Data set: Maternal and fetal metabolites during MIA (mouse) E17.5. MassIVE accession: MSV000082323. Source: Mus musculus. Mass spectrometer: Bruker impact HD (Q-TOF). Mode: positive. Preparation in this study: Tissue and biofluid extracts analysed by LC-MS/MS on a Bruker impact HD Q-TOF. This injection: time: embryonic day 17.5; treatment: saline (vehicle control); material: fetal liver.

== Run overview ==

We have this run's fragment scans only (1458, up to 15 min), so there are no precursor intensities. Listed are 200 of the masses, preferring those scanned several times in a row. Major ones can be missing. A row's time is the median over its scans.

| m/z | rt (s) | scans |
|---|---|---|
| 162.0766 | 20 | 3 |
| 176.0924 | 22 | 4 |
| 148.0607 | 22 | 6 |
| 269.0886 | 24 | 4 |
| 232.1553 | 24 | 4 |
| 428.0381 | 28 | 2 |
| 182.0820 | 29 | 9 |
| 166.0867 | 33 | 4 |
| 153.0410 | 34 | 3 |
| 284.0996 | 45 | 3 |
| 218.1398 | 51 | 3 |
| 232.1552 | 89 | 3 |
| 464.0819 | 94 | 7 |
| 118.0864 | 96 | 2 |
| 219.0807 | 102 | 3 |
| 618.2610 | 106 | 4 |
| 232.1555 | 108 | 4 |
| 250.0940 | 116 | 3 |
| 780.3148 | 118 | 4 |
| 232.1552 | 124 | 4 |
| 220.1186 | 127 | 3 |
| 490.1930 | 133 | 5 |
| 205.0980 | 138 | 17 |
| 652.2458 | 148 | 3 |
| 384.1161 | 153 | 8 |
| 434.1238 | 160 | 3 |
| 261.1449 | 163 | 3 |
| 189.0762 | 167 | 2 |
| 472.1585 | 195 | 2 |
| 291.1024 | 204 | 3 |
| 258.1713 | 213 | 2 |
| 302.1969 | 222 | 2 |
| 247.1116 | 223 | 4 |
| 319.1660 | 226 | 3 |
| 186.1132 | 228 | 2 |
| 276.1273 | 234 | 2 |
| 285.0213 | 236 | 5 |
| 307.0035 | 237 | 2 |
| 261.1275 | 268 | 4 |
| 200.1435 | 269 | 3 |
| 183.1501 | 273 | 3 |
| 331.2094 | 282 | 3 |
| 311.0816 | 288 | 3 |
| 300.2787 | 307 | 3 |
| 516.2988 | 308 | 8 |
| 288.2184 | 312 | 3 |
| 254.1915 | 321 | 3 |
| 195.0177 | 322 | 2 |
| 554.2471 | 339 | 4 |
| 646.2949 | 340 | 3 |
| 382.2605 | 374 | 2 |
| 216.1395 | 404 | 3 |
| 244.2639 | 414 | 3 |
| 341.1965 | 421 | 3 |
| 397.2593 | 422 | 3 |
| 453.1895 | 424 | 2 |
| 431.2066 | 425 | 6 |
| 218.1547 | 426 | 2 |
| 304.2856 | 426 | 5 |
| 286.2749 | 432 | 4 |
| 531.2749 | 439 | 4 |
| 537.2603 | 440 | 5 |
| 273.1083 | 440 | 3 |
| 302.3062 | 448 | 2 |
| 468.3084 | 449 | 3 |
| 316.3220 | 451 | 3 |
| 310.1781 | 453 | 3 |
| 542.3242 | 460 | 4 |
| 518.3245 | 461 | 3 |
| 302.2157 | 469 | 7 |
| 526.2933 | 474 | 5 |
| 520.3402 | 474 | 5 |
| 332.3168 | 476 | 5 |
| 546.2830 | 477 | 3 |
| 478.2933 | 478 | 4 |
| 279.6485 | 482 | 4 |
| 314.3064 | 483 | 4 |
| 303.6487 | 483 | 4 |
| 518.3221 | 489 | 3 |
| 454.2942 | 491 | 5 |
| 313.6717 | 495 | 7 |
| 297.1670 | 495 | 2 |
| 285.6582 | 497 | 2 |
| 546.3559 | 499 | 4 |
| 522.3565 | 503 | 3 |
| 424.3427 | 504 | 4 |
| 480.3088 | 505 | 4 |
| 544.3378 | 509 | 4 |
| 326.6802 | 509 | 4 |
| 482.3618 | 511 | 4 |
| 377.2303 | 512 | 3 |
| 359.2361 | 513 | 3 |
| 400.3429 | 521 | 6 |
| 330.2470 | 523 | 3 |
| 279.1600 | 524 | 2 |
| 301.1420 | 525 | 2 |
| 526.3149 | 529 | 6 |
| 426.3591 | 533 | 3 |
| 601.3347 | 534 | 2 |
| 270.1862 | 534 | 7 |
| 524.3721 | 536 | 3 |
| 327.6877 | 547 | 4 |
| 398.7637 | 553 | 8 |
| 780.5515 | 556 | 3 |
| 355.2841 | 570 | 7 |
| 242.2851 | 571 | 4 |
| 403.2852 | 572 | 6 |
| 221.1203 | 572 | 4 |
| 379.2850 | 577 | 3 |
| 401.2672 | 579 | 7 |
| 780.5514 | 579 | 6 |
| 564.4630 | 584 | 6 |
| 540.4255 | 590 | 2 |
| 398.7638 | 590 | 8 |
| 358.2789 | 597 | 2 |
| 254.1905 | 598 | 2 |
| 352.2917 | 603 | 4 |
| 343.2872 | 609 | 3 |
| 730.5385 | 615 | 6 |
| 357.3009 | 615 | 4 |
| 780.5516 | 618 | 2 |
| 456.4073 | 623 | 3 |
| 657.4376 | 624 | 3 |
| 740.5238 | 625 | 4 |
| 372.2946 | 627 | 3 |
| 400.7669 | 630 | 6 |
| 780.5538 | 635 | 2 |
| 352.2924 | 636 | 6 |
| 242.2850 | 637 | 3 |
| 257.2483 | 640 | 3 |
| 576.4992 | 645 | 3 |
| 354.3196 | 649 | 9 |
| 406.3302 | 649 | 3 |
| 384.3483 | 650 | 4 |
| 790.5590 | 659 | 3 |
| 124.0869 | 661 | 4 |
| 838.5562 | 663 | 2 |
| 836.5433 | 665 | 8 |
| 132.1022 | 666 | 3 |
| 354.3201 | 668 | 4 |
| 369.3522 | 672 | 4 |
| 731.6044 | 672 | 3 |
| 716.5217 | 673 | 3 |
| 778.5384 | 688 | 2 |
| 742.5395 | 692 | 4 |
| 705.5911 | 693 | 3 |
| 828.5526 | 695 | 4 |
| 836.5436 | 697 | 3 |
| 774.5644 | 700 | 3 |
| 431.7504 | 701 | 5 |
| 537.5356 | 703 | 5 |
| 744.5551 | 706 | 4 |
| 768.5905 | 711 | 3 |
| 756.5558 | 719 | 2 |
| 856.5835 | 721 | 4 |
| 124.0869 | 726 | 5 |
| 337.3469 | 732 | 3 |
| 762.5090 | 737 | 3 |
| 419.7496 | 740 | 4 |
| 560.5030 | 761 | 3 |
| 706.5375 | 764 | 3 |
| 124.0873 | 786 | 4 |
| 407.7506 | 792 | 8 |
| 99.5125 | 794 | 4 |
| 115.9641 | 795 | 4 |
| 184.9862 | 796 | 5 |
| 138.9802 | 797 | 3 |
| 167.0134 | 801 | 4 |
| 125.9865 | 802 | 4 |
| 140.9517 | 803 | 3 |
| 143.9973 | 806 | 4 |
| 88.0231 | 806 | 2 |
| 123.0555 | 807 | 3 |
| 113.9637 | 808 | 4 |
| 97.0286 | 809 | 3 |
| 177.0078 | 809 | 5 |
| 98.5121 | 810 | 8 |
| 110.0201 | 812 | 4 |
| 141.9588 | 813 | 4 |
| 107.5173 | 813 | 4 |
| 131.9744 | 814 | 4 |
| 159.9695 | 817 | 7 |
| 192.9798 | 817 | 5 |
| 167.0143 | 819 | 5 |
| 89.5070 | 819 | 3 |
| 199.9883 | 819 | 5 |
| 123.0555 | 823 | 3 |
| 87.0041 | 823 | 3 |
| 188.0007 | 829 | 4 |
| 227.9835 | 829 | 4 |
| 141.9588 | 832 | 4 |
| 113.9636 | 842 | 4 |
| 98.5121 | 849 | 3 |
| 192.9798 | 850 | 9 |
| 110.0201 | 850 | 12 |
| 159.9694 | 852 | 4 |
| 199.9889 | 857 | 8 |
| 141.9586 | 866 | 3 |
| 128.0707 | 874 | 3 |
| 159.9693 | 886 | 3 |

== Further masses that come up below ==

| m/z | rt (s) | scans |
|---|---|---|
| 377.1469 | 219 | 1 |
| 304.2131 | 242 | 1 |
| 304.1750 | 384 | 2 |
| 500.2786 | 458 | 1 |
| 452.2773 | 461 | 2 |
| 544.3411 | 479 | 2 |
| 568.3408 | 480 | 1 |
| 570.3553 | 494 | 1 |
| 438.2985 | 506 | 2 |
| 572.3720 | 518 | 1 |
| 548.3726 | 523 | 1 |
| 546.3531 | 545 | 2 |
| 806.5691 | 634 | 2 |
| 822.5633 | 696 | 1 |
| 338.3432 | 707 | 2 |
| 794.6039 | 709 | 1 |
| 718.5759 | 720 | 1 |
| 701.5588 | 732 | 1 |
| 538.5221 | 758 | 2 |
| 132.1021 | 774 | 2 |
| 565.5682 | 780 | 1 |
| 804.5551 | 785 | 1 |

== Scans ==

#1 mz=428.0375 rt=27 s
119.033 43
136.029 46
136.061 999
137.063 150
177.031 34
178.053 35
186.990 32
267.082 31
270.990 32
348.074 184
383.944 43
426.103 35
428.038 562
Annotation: Adenosine 3',5'-diphosphate, Nc1ncnc2c1ncn2C1OC(COP(=O)(O)O)C(OP(=O)(O)O)C1O or a close isomer (C10H15N5O10P2, [M+H]+).

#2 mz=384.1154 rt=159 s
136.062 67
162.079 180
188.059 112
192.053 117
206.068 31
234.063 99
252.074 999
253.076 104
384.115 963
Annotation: [M+H]+ of S-N6-succinyladenosine (C14H17N5O8); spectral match. OC(=O)CC(Nc1ncnc2c1ncn2C1OC(CO)C(O)C1O)C(=O)O.
Peak formulas, by exact mass: 162.079 C7H8N5+; 188.059 C10H8N2O2+•; 192.053 C7H6N5O2+; 252.074 C9H10N5O4+ (*n1cnc2c(NC(CC(=O)O)C(=O)O)ncnc21); 384.115 C14H18N5O8+ (precursor)

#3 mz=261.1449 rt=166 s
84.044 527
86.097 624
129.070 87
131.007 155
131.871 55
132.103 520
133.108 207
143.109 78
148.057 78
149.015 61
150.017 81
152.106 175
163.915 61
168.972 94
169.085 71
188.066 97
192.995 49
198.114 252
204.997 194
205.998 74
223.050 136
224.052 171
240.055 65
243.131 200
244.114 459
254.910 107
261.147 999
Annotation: Tentatively gamma-Glutamylleucine, CC(C)CC(NC(=O)CCC(N)C(=O)O)C(=O)O or a related isomer (C11H20N2O5, [M+H]+).

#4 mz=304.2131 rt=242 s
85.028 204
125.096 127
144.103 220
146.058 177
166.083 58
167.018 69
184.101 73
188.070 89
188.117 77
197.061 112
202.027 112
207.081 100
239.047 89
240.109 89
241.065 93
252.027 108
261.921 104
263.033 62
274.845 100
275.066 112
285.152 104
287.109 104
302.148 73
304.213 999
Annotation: Fragments are those of a acylcarnitine. Mass fits CAR 8:0;O, C15H29NO5, as [M+H]+.
Peak formulas, by exact mass: 85.028 C4H5O2+; 125.096 C8H13O+; 144.103 C7H14NO2+; 304.213 C15H30NO5+ (precursor)

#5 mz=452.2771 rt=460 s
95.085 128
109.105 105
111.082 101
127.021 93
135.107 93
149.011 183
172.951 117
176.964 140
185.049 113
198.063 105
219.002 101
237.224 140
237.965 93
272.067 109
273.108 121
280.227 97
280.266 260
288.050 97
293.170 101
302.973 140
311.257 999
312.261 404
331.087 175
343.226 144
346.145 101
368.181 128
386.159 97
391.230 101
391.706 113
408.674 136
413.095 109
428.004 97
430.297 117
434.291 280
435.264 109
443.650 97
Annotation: Level 3: LPE 16:1 | C21H42NO7P | [M+H]+.
Peak formulas, by exact mass: 95.085 C7H11+; 273.108 C9H22O7P+; 280.227 C17H30NO2+; 280.266 C18H34NO+; 311.257 C19H35O3+; 343.226 C15H36O6P+

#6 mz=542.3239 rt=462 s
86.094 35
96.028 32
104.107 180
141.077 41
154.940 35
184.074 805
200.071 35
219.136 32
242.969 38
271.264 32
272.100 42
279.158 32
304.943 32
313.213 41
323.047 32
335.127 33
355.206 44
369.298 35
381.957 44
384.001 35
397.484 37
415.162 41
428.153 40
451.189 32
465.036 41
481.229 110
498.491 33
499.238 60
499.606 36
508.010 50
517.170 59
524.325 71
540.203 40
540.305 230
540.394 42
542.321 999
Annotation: lysophosphatidylcholine; LPC 20:5; C28H48NO7P; [M+H]+.
Peak formulas, by exact mass: 104.107 C5H14NO+; 184.074 C5H15NO4P+; 200.071 C12H10NO2+; 313.213 C14H34O5P+; 335.127 C14H24O7P+; 355.206 C19H32O4P+; 542.321 C28H49NO7P+ (precursor)

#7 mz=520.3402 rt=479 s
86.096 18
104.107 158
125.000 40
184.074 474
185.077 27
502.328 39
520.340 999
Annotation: lysophosphatidylcholine; LPC 18:2; C26H50NO7P; [M+H]+.
Peak formulas, by exact mass: 104.107 C5H14NO+; 125.000 C2H6O4P+; 184.074 C5H15NO4P+; 502.328 C26H49NO6P+ loss of H2O; 520.340 C26H51NO7P+ (precursor)

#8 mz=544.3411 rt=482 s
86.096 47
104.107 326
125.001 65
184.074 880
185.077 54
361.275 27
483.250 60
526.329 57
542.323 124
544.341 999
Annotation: Lipid: LPC 20:4 (C28H50NO7P, [M+H]+).
Peak formulas, by exact mass: 86.096 C5H12N+; 104.107 C5H14NO+; 184.074 C5H15NO4P+; 526.329 C28H49NO6P+ loss of H2O; 544.341 C28H51NO7P+ (precursor)

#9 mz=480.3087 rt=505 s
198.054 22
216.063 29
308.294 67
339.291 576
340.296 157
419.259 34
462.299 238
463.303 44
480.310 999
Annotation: Lipid: LPE 18:1 (C23H46NO7P, [M+H]+).
Peak formulas, by exact mass: 216.063 C5H15NO6P+; 308.294 C20H38NO+; 339.291 C21H39O3+; 419.259 C21H40O6P+ loss of C2H7NO; 462.299 C23H45NO6P+ loss of H2O; 480.310 C23H47NO7P+ (precursor)

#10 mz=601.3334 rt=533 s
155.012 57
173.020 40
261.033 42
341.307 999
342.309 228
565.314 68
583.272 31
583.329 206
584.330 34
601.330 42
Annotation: [M+H]+ of LPI 18:0, C27H53O12P.
Peak formulas, by exact mass: 341.307 C21H41O3+; 565.314 C27H50O10P+ loss of 2 H2O; 583.329 C27H52O11P+ loss of H2O; 601.330 C27H54O12P+ (precursor)

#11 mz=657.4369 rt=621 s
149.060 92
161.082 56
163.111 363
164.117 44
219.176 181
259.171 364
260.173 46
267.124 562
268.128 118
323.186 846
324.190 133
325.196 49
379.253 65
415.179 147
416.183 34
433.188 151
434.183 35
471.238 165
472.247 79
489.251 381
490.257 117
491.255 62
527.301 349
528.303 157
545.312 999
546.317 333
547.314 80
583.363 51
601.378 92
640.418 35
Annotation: Tentatively CC(C)(C)c1cc(CCC(=O)OCC(CO)(CO)COC(=O)CCc2cc(C(C)(C)C)c(O)c(C(C)(C)C)c2)cc(C(C)(C)C)c1O or a related isomer (C39H60O8, [M+H]+).
Peak formulas, by exact mass: 149.060 C9H9O2+; 161.082 C7H13O4+; 163.111 C11H15O+; 219.176 C15H23O+; 259.171 C17H23O2+; 267.124 C14H19O5+; 323.186 C18H27O5+; 415.179 C23H27O7+; 433.188 C23H29O8+; 471.238 C27H35O7+; 489.251 C27H37O8+; 490.257 C27H38O8+•; 527.301 C31H43O7+; 545.312 C31H45O8+; 583.363 C35H51O7+ loss of C4H10O; 601.378 C35H53O8+ loss of C4H8
Possible structures for C39H60O8 [M+H]+ (probability): CC(C)(C)c1cc(CCC(=O)OCC(CO)(CO)COC(=O)CCc2cc(C(C)(C)C)c(O)c(C(C)(C)C)c2)cc(C(C)(C)C)c1O (0.36); CC(C)(C)c1cc(CCC(=O)OCC(C)(COC(=O)CCc2cc(C(C)(C)C)c(O)c(C(C)(C)C)c2)C(O)O)cc(C(C)(C)C)c1O (0.04); not listed (0.60)

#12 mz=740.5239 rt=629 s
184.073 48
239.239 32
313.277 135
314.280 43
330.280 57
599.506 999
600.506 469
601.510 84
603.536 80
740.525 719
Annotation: Level 3: PE 36:4 | C41H74NO8P | [M+H]+.
Peak formulas, by exact mass: 313.277 C22H35N+•; 330.280 C22H36NO+; 599.506 C39H67O4+; 603.536 C39H71O4+; 740.525 C41H75NO8P+ (precursor)

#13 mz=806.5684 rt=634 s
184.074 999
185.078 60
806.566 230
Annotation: phosphatidylcholine; PC 38:6; C46H80NO8P; [M+H]+.
Peak formulas, by exact mass: 184.074 C5H15NO4P+; 806.566 C46H81NO8P+ (precursor)

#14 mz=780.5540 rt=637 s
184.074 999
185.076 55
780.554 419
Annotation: Level 3: PC 36:5 | C44H78NO8P | [M+H]+.
Peak formulas, by exact mass: 184.074 C5H15NO4P+; 780.554 C44H79NO8P+ (precursor)

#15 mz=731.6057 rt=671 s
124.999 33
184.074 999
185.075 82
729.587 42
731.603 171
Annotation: sphingomyelin; SM 36:1;O2; C41H83N2O6P; [M+H]+.
Peak formulas, by exact mass: 184.074 C5H15NO4P+; 731.603 C41H84N2O6P+ (precursor)

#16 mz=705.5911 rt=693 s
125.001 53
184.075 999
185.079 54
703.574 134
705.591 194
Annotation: Lipid: SM 34:0;O2 (C39H81N2O6P, [M+H]+). Sum composition; the individual chains are not resolved.
Peak formulas, by exact mass: 125.001 C2H6O4P+; 184.075 C5H15NO4P+; 705.591 C39H82N2O6P+ (precursor)

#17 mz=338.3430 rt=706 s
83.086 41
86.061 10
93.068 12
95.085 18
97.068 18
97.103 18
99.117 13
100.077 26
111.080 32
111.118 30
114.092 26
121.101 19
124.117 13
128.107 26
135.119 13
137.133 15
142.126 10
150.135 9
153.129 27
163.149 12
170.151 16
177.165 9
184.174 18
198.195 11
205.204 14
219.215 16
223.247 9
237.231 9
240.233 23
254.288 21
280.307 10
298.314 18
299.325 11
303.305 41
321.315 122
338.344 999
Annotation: A weak lead: FA 22:1 amide, C22H43NO, [M+H]+.
Peak formulas, by exact mass: 83.086 C6H11+; 86.061 C4H8NO+; 95.085 C7H11+; 99.117 C7H15+; 111.080 C7H11O+; 111.118 C8H15+; 114.092 C6H12NO+; 121.101 C9H13+; 128.107 C7H14NO+; 137.133 C10H17+; 163.149 C12H19+; 177.165 C13H21+; 240.233 C15H30NO+ loss of C7H14; 303.305 C22H39+ loss of H2O + NH3; 321.315 C22H41O+ loss of NH3; 338.344 C22H44NO+ (precursor)

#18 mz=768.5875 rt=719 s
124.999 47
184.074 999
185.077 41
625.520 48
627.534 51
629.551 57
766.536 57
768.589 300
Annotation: Level 3: PC O-36:4 | C44H82NO7P | [M+H]+.
Peak formulas, by exact mass: 184.074 C5H15NO4P+; 627.534 C41H71O4+; 629.551 C41H73O4+; 768.589 C44H83NO7P+ (precursor)

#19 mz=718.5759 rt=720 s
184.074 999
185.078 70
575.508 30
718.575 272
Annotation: Level 3: PC O-32:1 | C40H80NO7P | [M+H]+.
Peak formulas, by exact mass: 184.074 C5H15NO4P+; 718.575 C40H81NO7P+ (precursor)

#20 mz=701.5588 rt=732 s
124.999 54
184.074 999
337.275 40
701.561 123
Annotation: SM 34:2;O2, C39H77N2O6P, [M+H]+; sphingomyelin by its class-specific fragments.
Peak formulas, by exact mass: 124.999 C4HN2O3+; 184.074 C5H15NO4P+; 701.561 C39H78N2O6P+ (precursor)

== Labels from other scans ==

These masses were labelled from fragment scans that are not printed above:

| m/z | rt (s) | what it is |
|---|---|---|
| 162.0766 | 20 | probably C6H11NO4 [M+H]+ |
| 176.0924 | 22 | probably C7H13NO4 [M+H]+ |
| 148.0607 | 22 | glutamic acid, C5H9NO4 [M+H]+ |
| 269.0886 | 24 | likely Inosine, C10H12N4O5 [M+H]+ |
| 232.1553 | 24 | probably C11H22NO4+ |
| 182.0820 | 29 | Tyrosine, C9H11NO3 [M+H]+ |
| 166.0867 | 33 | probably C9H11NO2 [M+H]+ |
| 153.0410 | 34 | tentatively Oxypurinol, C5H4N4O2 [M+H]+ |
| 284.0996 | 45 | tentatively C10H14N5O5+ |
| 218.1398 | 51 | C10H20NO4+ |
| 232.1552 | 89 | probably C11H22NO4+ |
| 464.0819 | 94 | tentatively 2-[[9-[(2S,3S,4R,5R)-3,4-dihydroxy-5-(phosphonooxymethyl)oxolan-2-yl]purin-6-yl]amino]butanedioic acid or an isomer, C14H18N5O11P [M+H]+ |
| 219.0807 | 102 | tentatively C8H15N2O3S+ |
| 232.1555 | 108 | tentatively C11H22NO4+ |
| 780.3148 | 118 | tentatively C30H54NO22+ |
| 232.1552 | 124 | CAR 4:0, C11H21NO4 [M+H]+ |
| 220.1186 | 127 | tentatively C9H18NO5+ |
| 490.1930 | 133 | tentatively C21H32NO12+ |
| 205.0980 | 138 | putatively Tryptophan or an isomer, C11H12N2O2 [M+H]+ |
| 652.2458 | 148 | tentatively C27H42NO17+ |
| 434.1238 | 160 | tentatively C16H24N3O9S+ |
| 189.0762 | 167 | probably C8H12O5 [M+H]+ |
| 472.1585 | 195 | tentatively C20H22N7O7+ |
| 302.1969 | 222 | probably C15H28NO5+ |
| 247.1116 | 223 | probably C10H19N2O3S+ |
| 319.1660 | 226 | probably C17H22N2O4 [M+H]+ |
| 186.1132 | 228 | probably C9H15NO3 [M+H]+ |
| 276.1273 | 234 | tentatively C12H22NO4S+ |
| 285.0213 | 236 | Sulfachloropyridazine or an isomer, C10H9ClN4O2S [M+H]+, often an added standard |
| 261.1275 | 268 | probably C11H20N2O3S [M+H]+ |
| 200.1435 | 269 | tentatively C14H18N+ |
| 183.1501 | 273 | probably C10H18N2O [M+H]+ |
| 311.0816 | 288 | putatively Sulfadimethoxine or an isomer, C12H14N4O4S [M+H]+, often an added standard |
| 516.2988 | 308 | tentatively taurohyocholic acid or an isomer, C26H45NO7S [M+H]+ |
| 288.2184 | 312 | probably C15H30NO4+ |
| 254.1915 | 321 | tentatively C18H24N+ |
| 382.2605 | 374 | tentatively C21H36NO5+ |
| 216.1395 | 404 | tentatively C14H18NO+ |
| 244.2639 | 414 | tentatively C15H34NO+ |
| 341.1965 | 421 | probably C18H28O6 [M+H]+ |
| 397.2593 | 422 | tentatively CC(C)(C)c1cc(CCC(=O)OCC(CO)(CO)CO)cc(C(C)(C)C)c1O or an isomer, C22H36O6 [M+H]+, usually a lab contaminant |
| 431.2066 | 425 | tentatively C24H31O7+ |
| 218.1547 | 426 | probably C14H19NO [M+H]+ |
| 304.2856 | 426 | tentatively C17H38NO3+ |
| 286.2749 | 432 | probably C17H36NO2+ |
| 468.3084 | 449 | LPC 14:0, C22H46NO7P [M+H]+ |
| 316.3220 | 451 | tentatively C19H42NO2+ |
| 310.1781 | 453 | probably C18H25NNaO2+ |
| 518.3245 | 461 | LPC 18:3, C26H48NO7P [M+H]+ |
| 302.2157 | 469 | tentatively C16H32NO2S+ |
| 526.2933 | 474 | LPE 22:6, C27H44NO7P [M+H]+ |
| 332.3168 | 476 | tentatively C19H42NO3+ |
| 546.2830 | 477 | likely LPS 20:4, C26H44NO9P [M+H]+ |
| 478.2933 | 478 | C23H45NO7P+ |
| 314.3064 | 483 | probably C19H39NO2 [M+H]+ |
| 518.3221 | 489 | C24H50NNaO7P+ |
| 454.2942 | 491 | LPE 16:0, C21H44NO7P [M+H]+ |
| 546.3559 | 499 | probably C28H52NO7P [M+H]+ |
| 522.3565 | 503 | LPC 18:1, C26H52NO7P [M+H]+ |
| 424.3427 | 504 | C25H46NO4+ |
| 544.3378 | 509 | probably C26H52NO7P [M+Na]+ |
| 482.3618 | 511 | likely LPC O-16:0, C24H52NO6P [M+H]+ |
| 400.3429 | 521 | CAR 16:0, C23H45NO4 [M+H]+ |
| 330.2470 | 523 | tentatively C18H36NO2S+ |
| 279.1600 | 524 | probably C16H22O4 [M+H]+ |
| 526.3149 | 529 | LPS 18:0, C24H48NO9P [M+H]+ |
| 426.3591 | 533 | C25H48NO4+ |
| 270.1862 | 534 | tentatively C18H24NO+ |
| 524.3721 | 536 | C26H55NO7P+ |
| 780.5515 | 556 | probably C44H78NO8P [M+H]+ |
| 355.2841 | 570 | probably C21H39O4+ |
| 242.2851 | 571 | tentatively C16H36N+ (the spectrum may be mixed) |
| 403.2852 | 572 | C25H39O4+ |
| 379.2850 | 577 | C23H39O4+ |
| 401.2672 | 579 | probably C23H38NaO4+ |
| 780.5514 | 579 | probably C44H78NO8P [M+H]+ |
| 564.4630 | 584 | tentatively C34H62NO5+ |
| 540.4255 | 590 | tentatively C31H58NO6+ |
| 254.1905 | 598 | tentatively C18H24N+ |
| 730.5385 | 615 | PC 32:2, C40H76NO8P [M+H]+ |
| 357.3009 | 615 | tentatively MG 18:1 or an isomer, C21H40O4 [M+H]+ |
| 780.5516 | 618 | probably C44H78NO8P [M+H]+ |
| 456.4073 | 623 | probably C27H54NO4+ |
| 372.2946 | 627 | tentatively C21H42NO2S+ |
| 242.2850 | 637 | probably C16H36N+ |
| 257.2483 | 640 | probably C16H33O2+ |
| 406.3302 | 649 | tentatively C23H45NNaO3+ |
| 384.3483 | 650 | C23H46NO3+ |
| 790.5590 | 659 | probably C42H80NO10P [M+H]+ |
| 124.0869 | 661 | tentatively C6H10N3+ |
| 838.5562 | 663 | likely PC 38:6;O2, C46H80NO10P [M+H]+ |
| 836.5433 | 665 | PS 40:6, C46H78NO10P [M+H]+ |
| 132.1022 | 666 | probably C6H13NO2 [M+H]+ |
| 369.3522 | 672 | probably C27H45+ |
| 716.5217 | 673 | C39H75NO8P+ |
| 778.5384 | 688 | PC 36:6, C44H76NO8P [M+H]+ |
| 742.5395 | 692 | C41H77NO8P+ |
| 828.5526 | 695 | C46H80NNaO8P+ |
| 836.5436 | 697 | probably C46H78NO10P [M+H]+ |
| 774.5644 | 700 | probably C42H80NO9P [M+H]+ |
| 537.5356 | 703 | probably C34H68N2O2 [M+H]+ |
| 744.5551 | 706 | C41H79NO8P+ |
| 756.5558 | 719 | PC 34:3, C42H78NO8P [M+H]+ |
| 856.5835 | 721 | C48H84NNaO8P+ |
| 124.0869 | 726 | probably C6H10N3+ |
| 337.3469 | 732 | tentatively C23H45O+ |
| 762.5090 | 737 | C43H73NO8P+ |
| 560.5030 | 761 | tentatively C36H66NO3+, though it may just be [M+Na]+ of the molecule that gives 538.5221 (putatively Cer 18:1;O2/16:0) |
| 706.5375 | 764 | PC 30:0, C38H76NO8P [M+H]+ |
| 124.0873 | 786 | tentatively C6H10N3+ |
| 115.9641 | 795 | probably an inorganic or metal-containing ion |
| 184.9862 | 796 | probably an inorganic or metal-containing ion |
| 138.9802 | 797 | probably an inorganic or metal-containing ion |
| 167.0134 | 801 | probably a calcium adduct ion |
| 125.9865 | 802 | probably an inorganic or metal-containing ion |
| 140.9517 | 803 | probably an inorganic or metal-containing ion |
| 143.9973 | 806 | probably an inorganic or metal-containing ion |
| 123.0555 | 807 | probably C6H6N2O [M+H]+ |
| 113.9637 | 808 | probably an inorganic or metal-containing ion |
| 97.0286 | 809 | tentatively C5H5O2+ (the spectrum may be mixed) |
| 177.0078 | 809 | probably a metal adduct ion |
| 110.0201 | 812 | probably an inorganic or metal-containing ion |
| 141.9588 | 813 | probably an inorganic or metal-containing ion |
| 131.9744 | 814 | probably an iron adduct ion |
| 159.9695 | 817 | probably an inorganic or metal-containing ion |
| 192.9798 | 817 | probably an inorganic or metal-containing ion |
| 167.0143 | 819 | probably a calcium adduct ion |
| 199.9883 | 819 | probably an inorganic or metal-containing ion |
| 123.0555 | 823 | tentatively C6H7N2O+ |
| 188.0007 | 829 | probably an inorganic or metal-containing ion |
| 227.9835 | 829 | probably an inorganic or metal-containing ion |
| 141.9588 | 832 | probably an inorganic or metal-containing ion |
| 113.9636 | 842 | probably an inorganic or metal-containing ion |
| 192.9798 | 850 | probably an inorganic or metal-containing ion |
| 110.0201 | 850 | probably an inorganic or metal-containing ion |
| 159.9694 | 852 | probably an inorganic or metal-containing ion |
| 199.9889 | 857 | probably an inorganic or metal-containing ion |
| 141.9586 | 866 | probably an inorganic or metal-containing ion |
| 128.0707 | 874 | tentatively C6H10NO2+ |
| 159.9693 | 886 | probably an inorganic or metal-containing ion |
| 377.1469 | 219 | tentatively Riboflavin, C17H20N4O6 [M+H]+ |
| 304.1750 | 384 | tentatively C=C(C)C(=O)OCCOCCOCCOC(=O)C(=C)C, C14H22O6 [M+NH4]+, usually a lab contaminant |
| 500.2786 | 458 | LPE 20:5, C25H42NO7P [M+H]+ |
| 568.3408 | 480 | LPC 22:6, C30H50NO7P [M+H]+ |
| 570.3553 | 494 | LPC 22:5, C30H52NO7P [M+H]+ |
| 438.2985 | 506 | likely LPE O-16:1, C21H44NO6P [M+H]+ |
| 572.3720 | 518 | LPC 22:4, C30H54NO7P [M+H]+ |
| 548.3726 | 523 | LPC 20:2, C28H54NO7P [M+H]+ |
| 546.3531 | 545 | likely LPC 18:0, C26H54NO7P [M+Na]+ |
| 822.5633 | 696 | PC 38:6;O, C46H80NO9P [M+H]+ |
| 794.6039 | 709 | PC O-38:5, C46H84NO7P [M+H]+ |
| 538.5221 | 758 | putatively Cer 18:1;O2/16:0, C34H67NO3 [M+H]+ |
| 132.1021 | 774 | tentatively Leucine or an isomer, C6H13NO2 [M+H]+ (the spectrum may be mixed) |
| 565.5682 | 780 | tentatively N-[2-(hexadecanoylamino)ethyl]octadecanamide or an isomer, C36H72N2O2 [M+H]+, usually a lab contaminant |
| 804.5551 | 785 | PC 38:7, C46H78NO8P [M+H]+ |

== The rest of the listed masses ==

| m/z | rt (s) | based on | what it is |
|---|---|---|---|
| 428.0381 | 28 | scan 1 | Adenosine 3',5'-diphosphate or an isomer, C10H15N5O10P2 [M+H]+ |
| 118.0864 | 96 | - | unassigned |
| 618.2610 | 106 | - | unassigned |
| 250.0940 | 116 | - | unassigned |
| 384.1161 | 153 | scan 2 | putatively S-N6-succinyladenosine, C14H17N5O8 [M+H]+ |
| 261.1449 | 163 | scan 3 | tentatively gamma-Glutamylleucine or an isomer, C11H20N2O5 [M+H]+ |
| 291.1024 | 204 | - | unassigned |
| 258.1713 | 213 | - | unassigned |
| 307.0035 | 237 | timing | probably [M+Na]+ of the molecule that gives 285.0213 (Sulfachloropyridazine or an isomer), often an added standard |
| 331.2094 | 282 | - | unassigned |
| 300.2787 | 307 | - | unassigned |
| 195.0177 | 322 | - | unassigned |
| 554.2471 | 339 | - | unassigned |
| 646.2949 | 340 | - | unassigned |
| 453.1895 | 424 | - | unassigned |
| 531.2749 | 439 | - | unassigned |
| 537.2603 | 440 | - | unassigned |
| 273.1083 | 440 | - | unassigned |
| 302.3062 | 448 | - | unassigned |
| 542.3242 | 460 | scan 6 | LPC 20:5, C28H48NO7P [M+H]+ |
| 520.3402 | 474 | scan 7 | LPC 18:2, C26H50NO7P [M+H]+ |
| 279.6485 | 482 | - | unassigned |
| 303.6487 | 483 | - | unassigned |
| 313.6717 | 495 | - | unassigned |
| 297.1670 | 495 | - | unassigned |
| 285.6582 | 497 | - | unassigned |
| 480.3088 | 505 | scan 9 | LPE 18:1, C23H46NO7P [M+H]+ |
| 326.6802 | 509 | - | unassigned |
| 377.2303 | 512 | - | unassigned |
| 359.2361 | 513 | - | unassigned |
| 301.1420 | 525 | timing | probably [M+Na]+ of the molecule that gives 279.1600 (C16H22O4) |
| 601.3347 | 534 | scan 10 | LPI 18:0, C27H53O12P [M+H]+ |
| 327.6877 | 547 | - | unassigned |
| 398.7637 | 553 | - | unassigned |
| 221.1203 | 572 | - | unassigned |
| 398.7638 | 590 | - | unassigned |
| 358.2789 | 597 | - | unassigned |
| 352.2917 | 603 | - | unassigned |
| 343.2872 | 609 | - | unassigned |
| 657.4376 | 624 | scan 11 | tentatively CC(C)(C)c1cc(CCC(=O)OCC(CO)(CO)COC(=O)CCc2cc(C(C)(C)C)c(O)c(C(C)(C)C)c2)cc(C(C)(C)C)c1O or an isomer, C39H60O8 [M+H]+, usually a lab contaminant |
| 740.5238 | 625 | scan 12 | PE 36:4, C41H74NO8P [M+H]+ |
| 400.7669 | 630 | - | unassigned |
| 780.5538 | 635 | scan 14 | PC 36:5, C44H78NO8P [M+H]+ |
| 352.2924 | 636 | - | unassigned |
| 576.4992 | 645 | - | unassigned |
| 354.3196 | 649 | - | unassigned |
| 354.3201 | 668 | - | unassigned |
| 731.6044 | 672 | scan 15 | SM 36:1;O2, C41H83N2O6P [M+H]+ |
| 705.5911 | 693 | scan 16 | SM 34:0;O2, C39H81N2O6P [M+H]+ |
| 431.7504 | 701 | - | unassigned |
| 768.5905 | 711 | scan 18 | PC O-36:4, C44H82NO7P [M+H]+ |
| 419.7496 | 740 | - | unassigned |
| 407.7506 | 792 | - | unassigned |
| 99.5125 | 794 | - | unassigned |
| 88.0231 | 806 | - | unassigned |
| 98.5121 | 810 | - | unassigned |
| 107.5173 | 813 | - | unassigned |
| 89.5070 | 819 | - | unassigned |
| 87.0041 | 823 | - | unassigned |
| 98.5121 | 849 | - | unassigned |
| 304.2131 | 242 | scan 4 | CAR 8:0;O, C15H29NO5 [M+H]+ |
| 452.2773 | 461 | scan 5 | LPE 16:1, C21H42NO7P [M+H]+ |
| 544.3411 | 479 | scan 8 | LPC 20:4, C28H50NO7P [M+H]+ |
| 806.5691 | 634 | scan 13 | PC 38:6, C46H80NO8P [M+H]+ |
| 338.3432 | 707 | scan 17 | tentatively FA 22:1 amide, C22H43NO [M+H]+, usually a lab contaminant |
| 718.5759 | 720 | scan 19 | PC O-32:1, C40H80NO7P [M+H]+ |
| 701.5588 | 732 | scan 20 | SM 34:2;O2, C39H77N2O6P [M+H]+ |

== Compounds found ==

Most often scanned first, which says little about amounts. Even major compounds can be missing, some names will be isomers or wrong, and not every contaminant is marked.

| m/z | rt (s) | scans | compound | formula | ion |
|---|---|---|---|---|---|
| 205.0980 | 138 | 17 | putatively Tryptophan or an isomer | C11H12N2O2 | [M+H]+ |
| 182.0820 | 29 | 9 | Tyrosine | C9H11NO3 | [M+H]+ |
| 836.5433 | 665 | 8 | PS 40:6 | C46H78NO10P | [M+H]+ |
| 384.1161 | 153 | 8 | putatively S-N6-succinyladenosine | C14H17N5O8 | [M+H]+ |
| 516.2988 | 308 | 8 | tentatively taurohyocholic acid or an isomer | C26H45NO7S | [M+H]+ |
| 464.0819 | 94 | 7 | tentatively 2-[[9-[(2S,3S,4R,5R)-3,4-dihydroxy-5-(phosphonooxymethyl)oxolan-2-yl]purin-6-yl]amino]butanedioic acid or an isomer | C14H18N5O11P | [M+H]+ |
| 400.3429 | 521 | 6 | CAR 16:0 | C23H45NO4 | [M+H]+ |
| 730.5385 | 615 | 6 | PC 32:2 | C40H76NO8P | [M+H]+ |
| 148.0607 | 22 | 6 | glutamic acid | C5H9NO4 | [M+H]+ |
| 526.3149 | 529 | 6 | LPS 18:0 | C24H48NO9P | [M+H]+ |
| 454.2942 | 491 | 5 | LPE 16:0 | C21H44NO7P | [M+H]+ |
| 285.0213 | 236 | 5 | Sulfachloropyridazine or an isomer, often an added standard | C10H9ClN4O2S | [M+H]+ |
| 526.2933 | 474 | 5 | LPE 22:6 | C27H44NO7P | [M+H]+ |
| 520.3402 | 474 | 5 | LPC 18:2 | C26H50NO7P | [M+H]+ |
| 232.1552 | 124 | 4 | CAR 4:0 | C11H21NO4 | [M+H]+ |
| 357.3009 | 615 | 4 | tentatively MG 18:1 or an isomer | C21H40O4 | [M+H]+ |
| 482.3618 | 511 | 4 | likely LPC O-16:0 | C24H52NO6P | [M+H]+ |
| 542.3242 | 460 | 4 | LPC 20:5 | C28H48NO7P | [M+H]+ |
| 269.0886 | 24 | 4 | likely Inosine | C10H12N4O5 | [M+H]+ |
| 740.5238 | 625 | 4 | PE 36:4 | C41H74NO8P | [M+H]+ |
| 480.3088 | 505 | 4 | LPE 18:1 | C23H46NO7P | [M+H]+ |
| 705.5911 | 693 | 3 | SM 34:0;O2 | C39H81N2O6P | [M+H]+ |
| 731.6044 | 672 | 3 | SM 36:1;O2 | C41H83N2O6P | [M+H]+ |
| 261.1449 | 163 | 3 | tentatively gamma-Glutamylleucine or an isomer | C11H20N2O5 | [M+H]+ |
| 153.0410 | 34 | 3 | tentatively Oxypurinol | C5H4N4O2 | [M+H]+ |
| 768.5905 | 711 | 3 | PC O-36:4 | C44H82NO7P | [M+H]+ |
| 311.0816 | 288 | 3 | putatively Sulfadimethoxine or an isomer, often an added standard | C12H14N4O4S | [M+H]+ |
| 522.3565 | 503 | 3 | LPC 18:1 | C26H52NO7P | [M+H]+ |
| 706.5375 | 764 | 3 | PC 30:0 | C38H76NO8P | [M+H]+ |
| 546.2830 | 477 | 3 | likely LPS 20:4 | C26H44NO9P | [M+H]+ |
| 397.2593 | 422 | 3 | tentatively CC(C)(C)c1cc(CCC(=O)OCC(CO)(CO)CO)cc(C(C)(C)C)c1O or an isomer, usually a lab contaminant | C22H36O6 | [M+H]+ |
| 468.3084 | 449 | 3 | LPC 14:0 | C22H46NO7P | [M+H]+ |
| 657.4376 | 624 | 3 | tentatively CC(C)(C)c1cc(CCC(=O)OCC(CO)(CO)COC(=O)CCc2cc(C(C)(C)C)c(O)c(C(C)(C)C)c2)cc(C(C)(C)C)c1O or an isomer, usually a lab contaminant | C39H60O8 | [M+H]+ |
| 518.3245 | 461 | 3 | LPC 18:3 | C26H48NO7P | [M+H]+ |
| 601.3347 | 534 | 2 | LPI 18:0 | C27H53O12P | [M+H]+ |
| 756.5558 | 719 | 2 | PC 34:3 | C42H78NO8P | [M+H]+ |
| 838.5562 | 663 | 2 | likely PC 38:6;O2 | C46H80NO10P | [M+H]+ |
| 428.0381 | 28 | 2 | Adenosine 3',5'-diphosphate or an isomer | C10H15N5O10P2 | [M+H]+ |
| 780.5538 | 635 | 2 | PC 36:5 | C44H78NO8P | [M+H]+ |
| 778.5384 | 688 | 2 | PC 36:6 | C44H76NO8P | [M+H]+ |
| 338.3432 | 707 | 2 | tentatively FA 22:1 amide, usually a lab contaminant | C22H43NO | [M+H]+ |
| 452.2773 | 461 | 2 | LPE 16:1 | C21H42NO7P | [M+H]+ |
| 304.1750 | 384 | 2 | tentatively C=C(C)C(=O)OCCOCCOCCOC(=O)C(=C)C, usually a lab contaminant | C14H22O6 | [M+NH4]+ |
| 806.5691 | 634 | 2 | PC 38:6 | C46H80NO8P | [M+H]+ |
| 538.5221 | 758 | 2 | putatively Cer 18:1;O2/16:0 | C34H67NO3 | [M+H]+ |
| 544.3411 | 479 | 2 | LPC 20:4 | C28H50NO7P | [M+H]+ |
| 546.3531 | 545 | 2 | likely LPC 18:0 | C26H54NO7P | [M+Na]+ |
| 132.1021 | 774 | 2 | tentatively Leucine or an isomer (the spectrum may be mixed) | C6H13NO2 | [M+H]+ |
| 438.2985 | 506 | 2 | likely LPE O-16:1 | C21H44NO6P | [M+H]+ |
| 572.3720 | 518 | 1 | LPC 22:4 | C30H54NO7P | [M+H]+ |
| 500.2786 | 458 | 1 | LPE 20:5 | C25H42NO7P | [M+H]+ |
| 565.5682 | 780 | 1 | tentatively N-[2-(hexadecanoylamino)ethyl]octadecanamide or an isomer, usually a lab contaminant | C36H72N2O2 | [M+H]+ |
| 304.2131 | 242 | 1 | CAR 8:0;O | C15H29NO5 | [M+H]+ |
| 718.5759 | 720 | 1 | PC O-32:1 | C40H80NO7P | [M+H]+ |
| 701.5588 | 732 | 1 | SM 34:2;O2 | C39H77N2O6P | [M+H]+ |
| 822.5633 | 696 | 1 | PC 38:6;O | C46H80NO9P | [M+H]+ |
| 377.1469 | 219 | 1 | tentatively Riboflavin | C17H20N4O6 | [M+H]+ |
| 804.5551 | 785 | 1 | PC 38:7 | C46H78NO8P | [M+H]+ |
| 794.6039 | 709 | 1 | PC O-38:5 | C46H84NO7P | [M+H]+ |
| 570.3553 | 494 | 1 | LPC 22:5 | C30H52NO7P | [M+H]+ |
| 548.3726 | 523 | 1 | LPC 20:2 | C28H54NO7P | [M+H]+ |
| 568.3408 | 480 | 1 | LPC 22:6 | C30H50NO7P | [M+H]+ |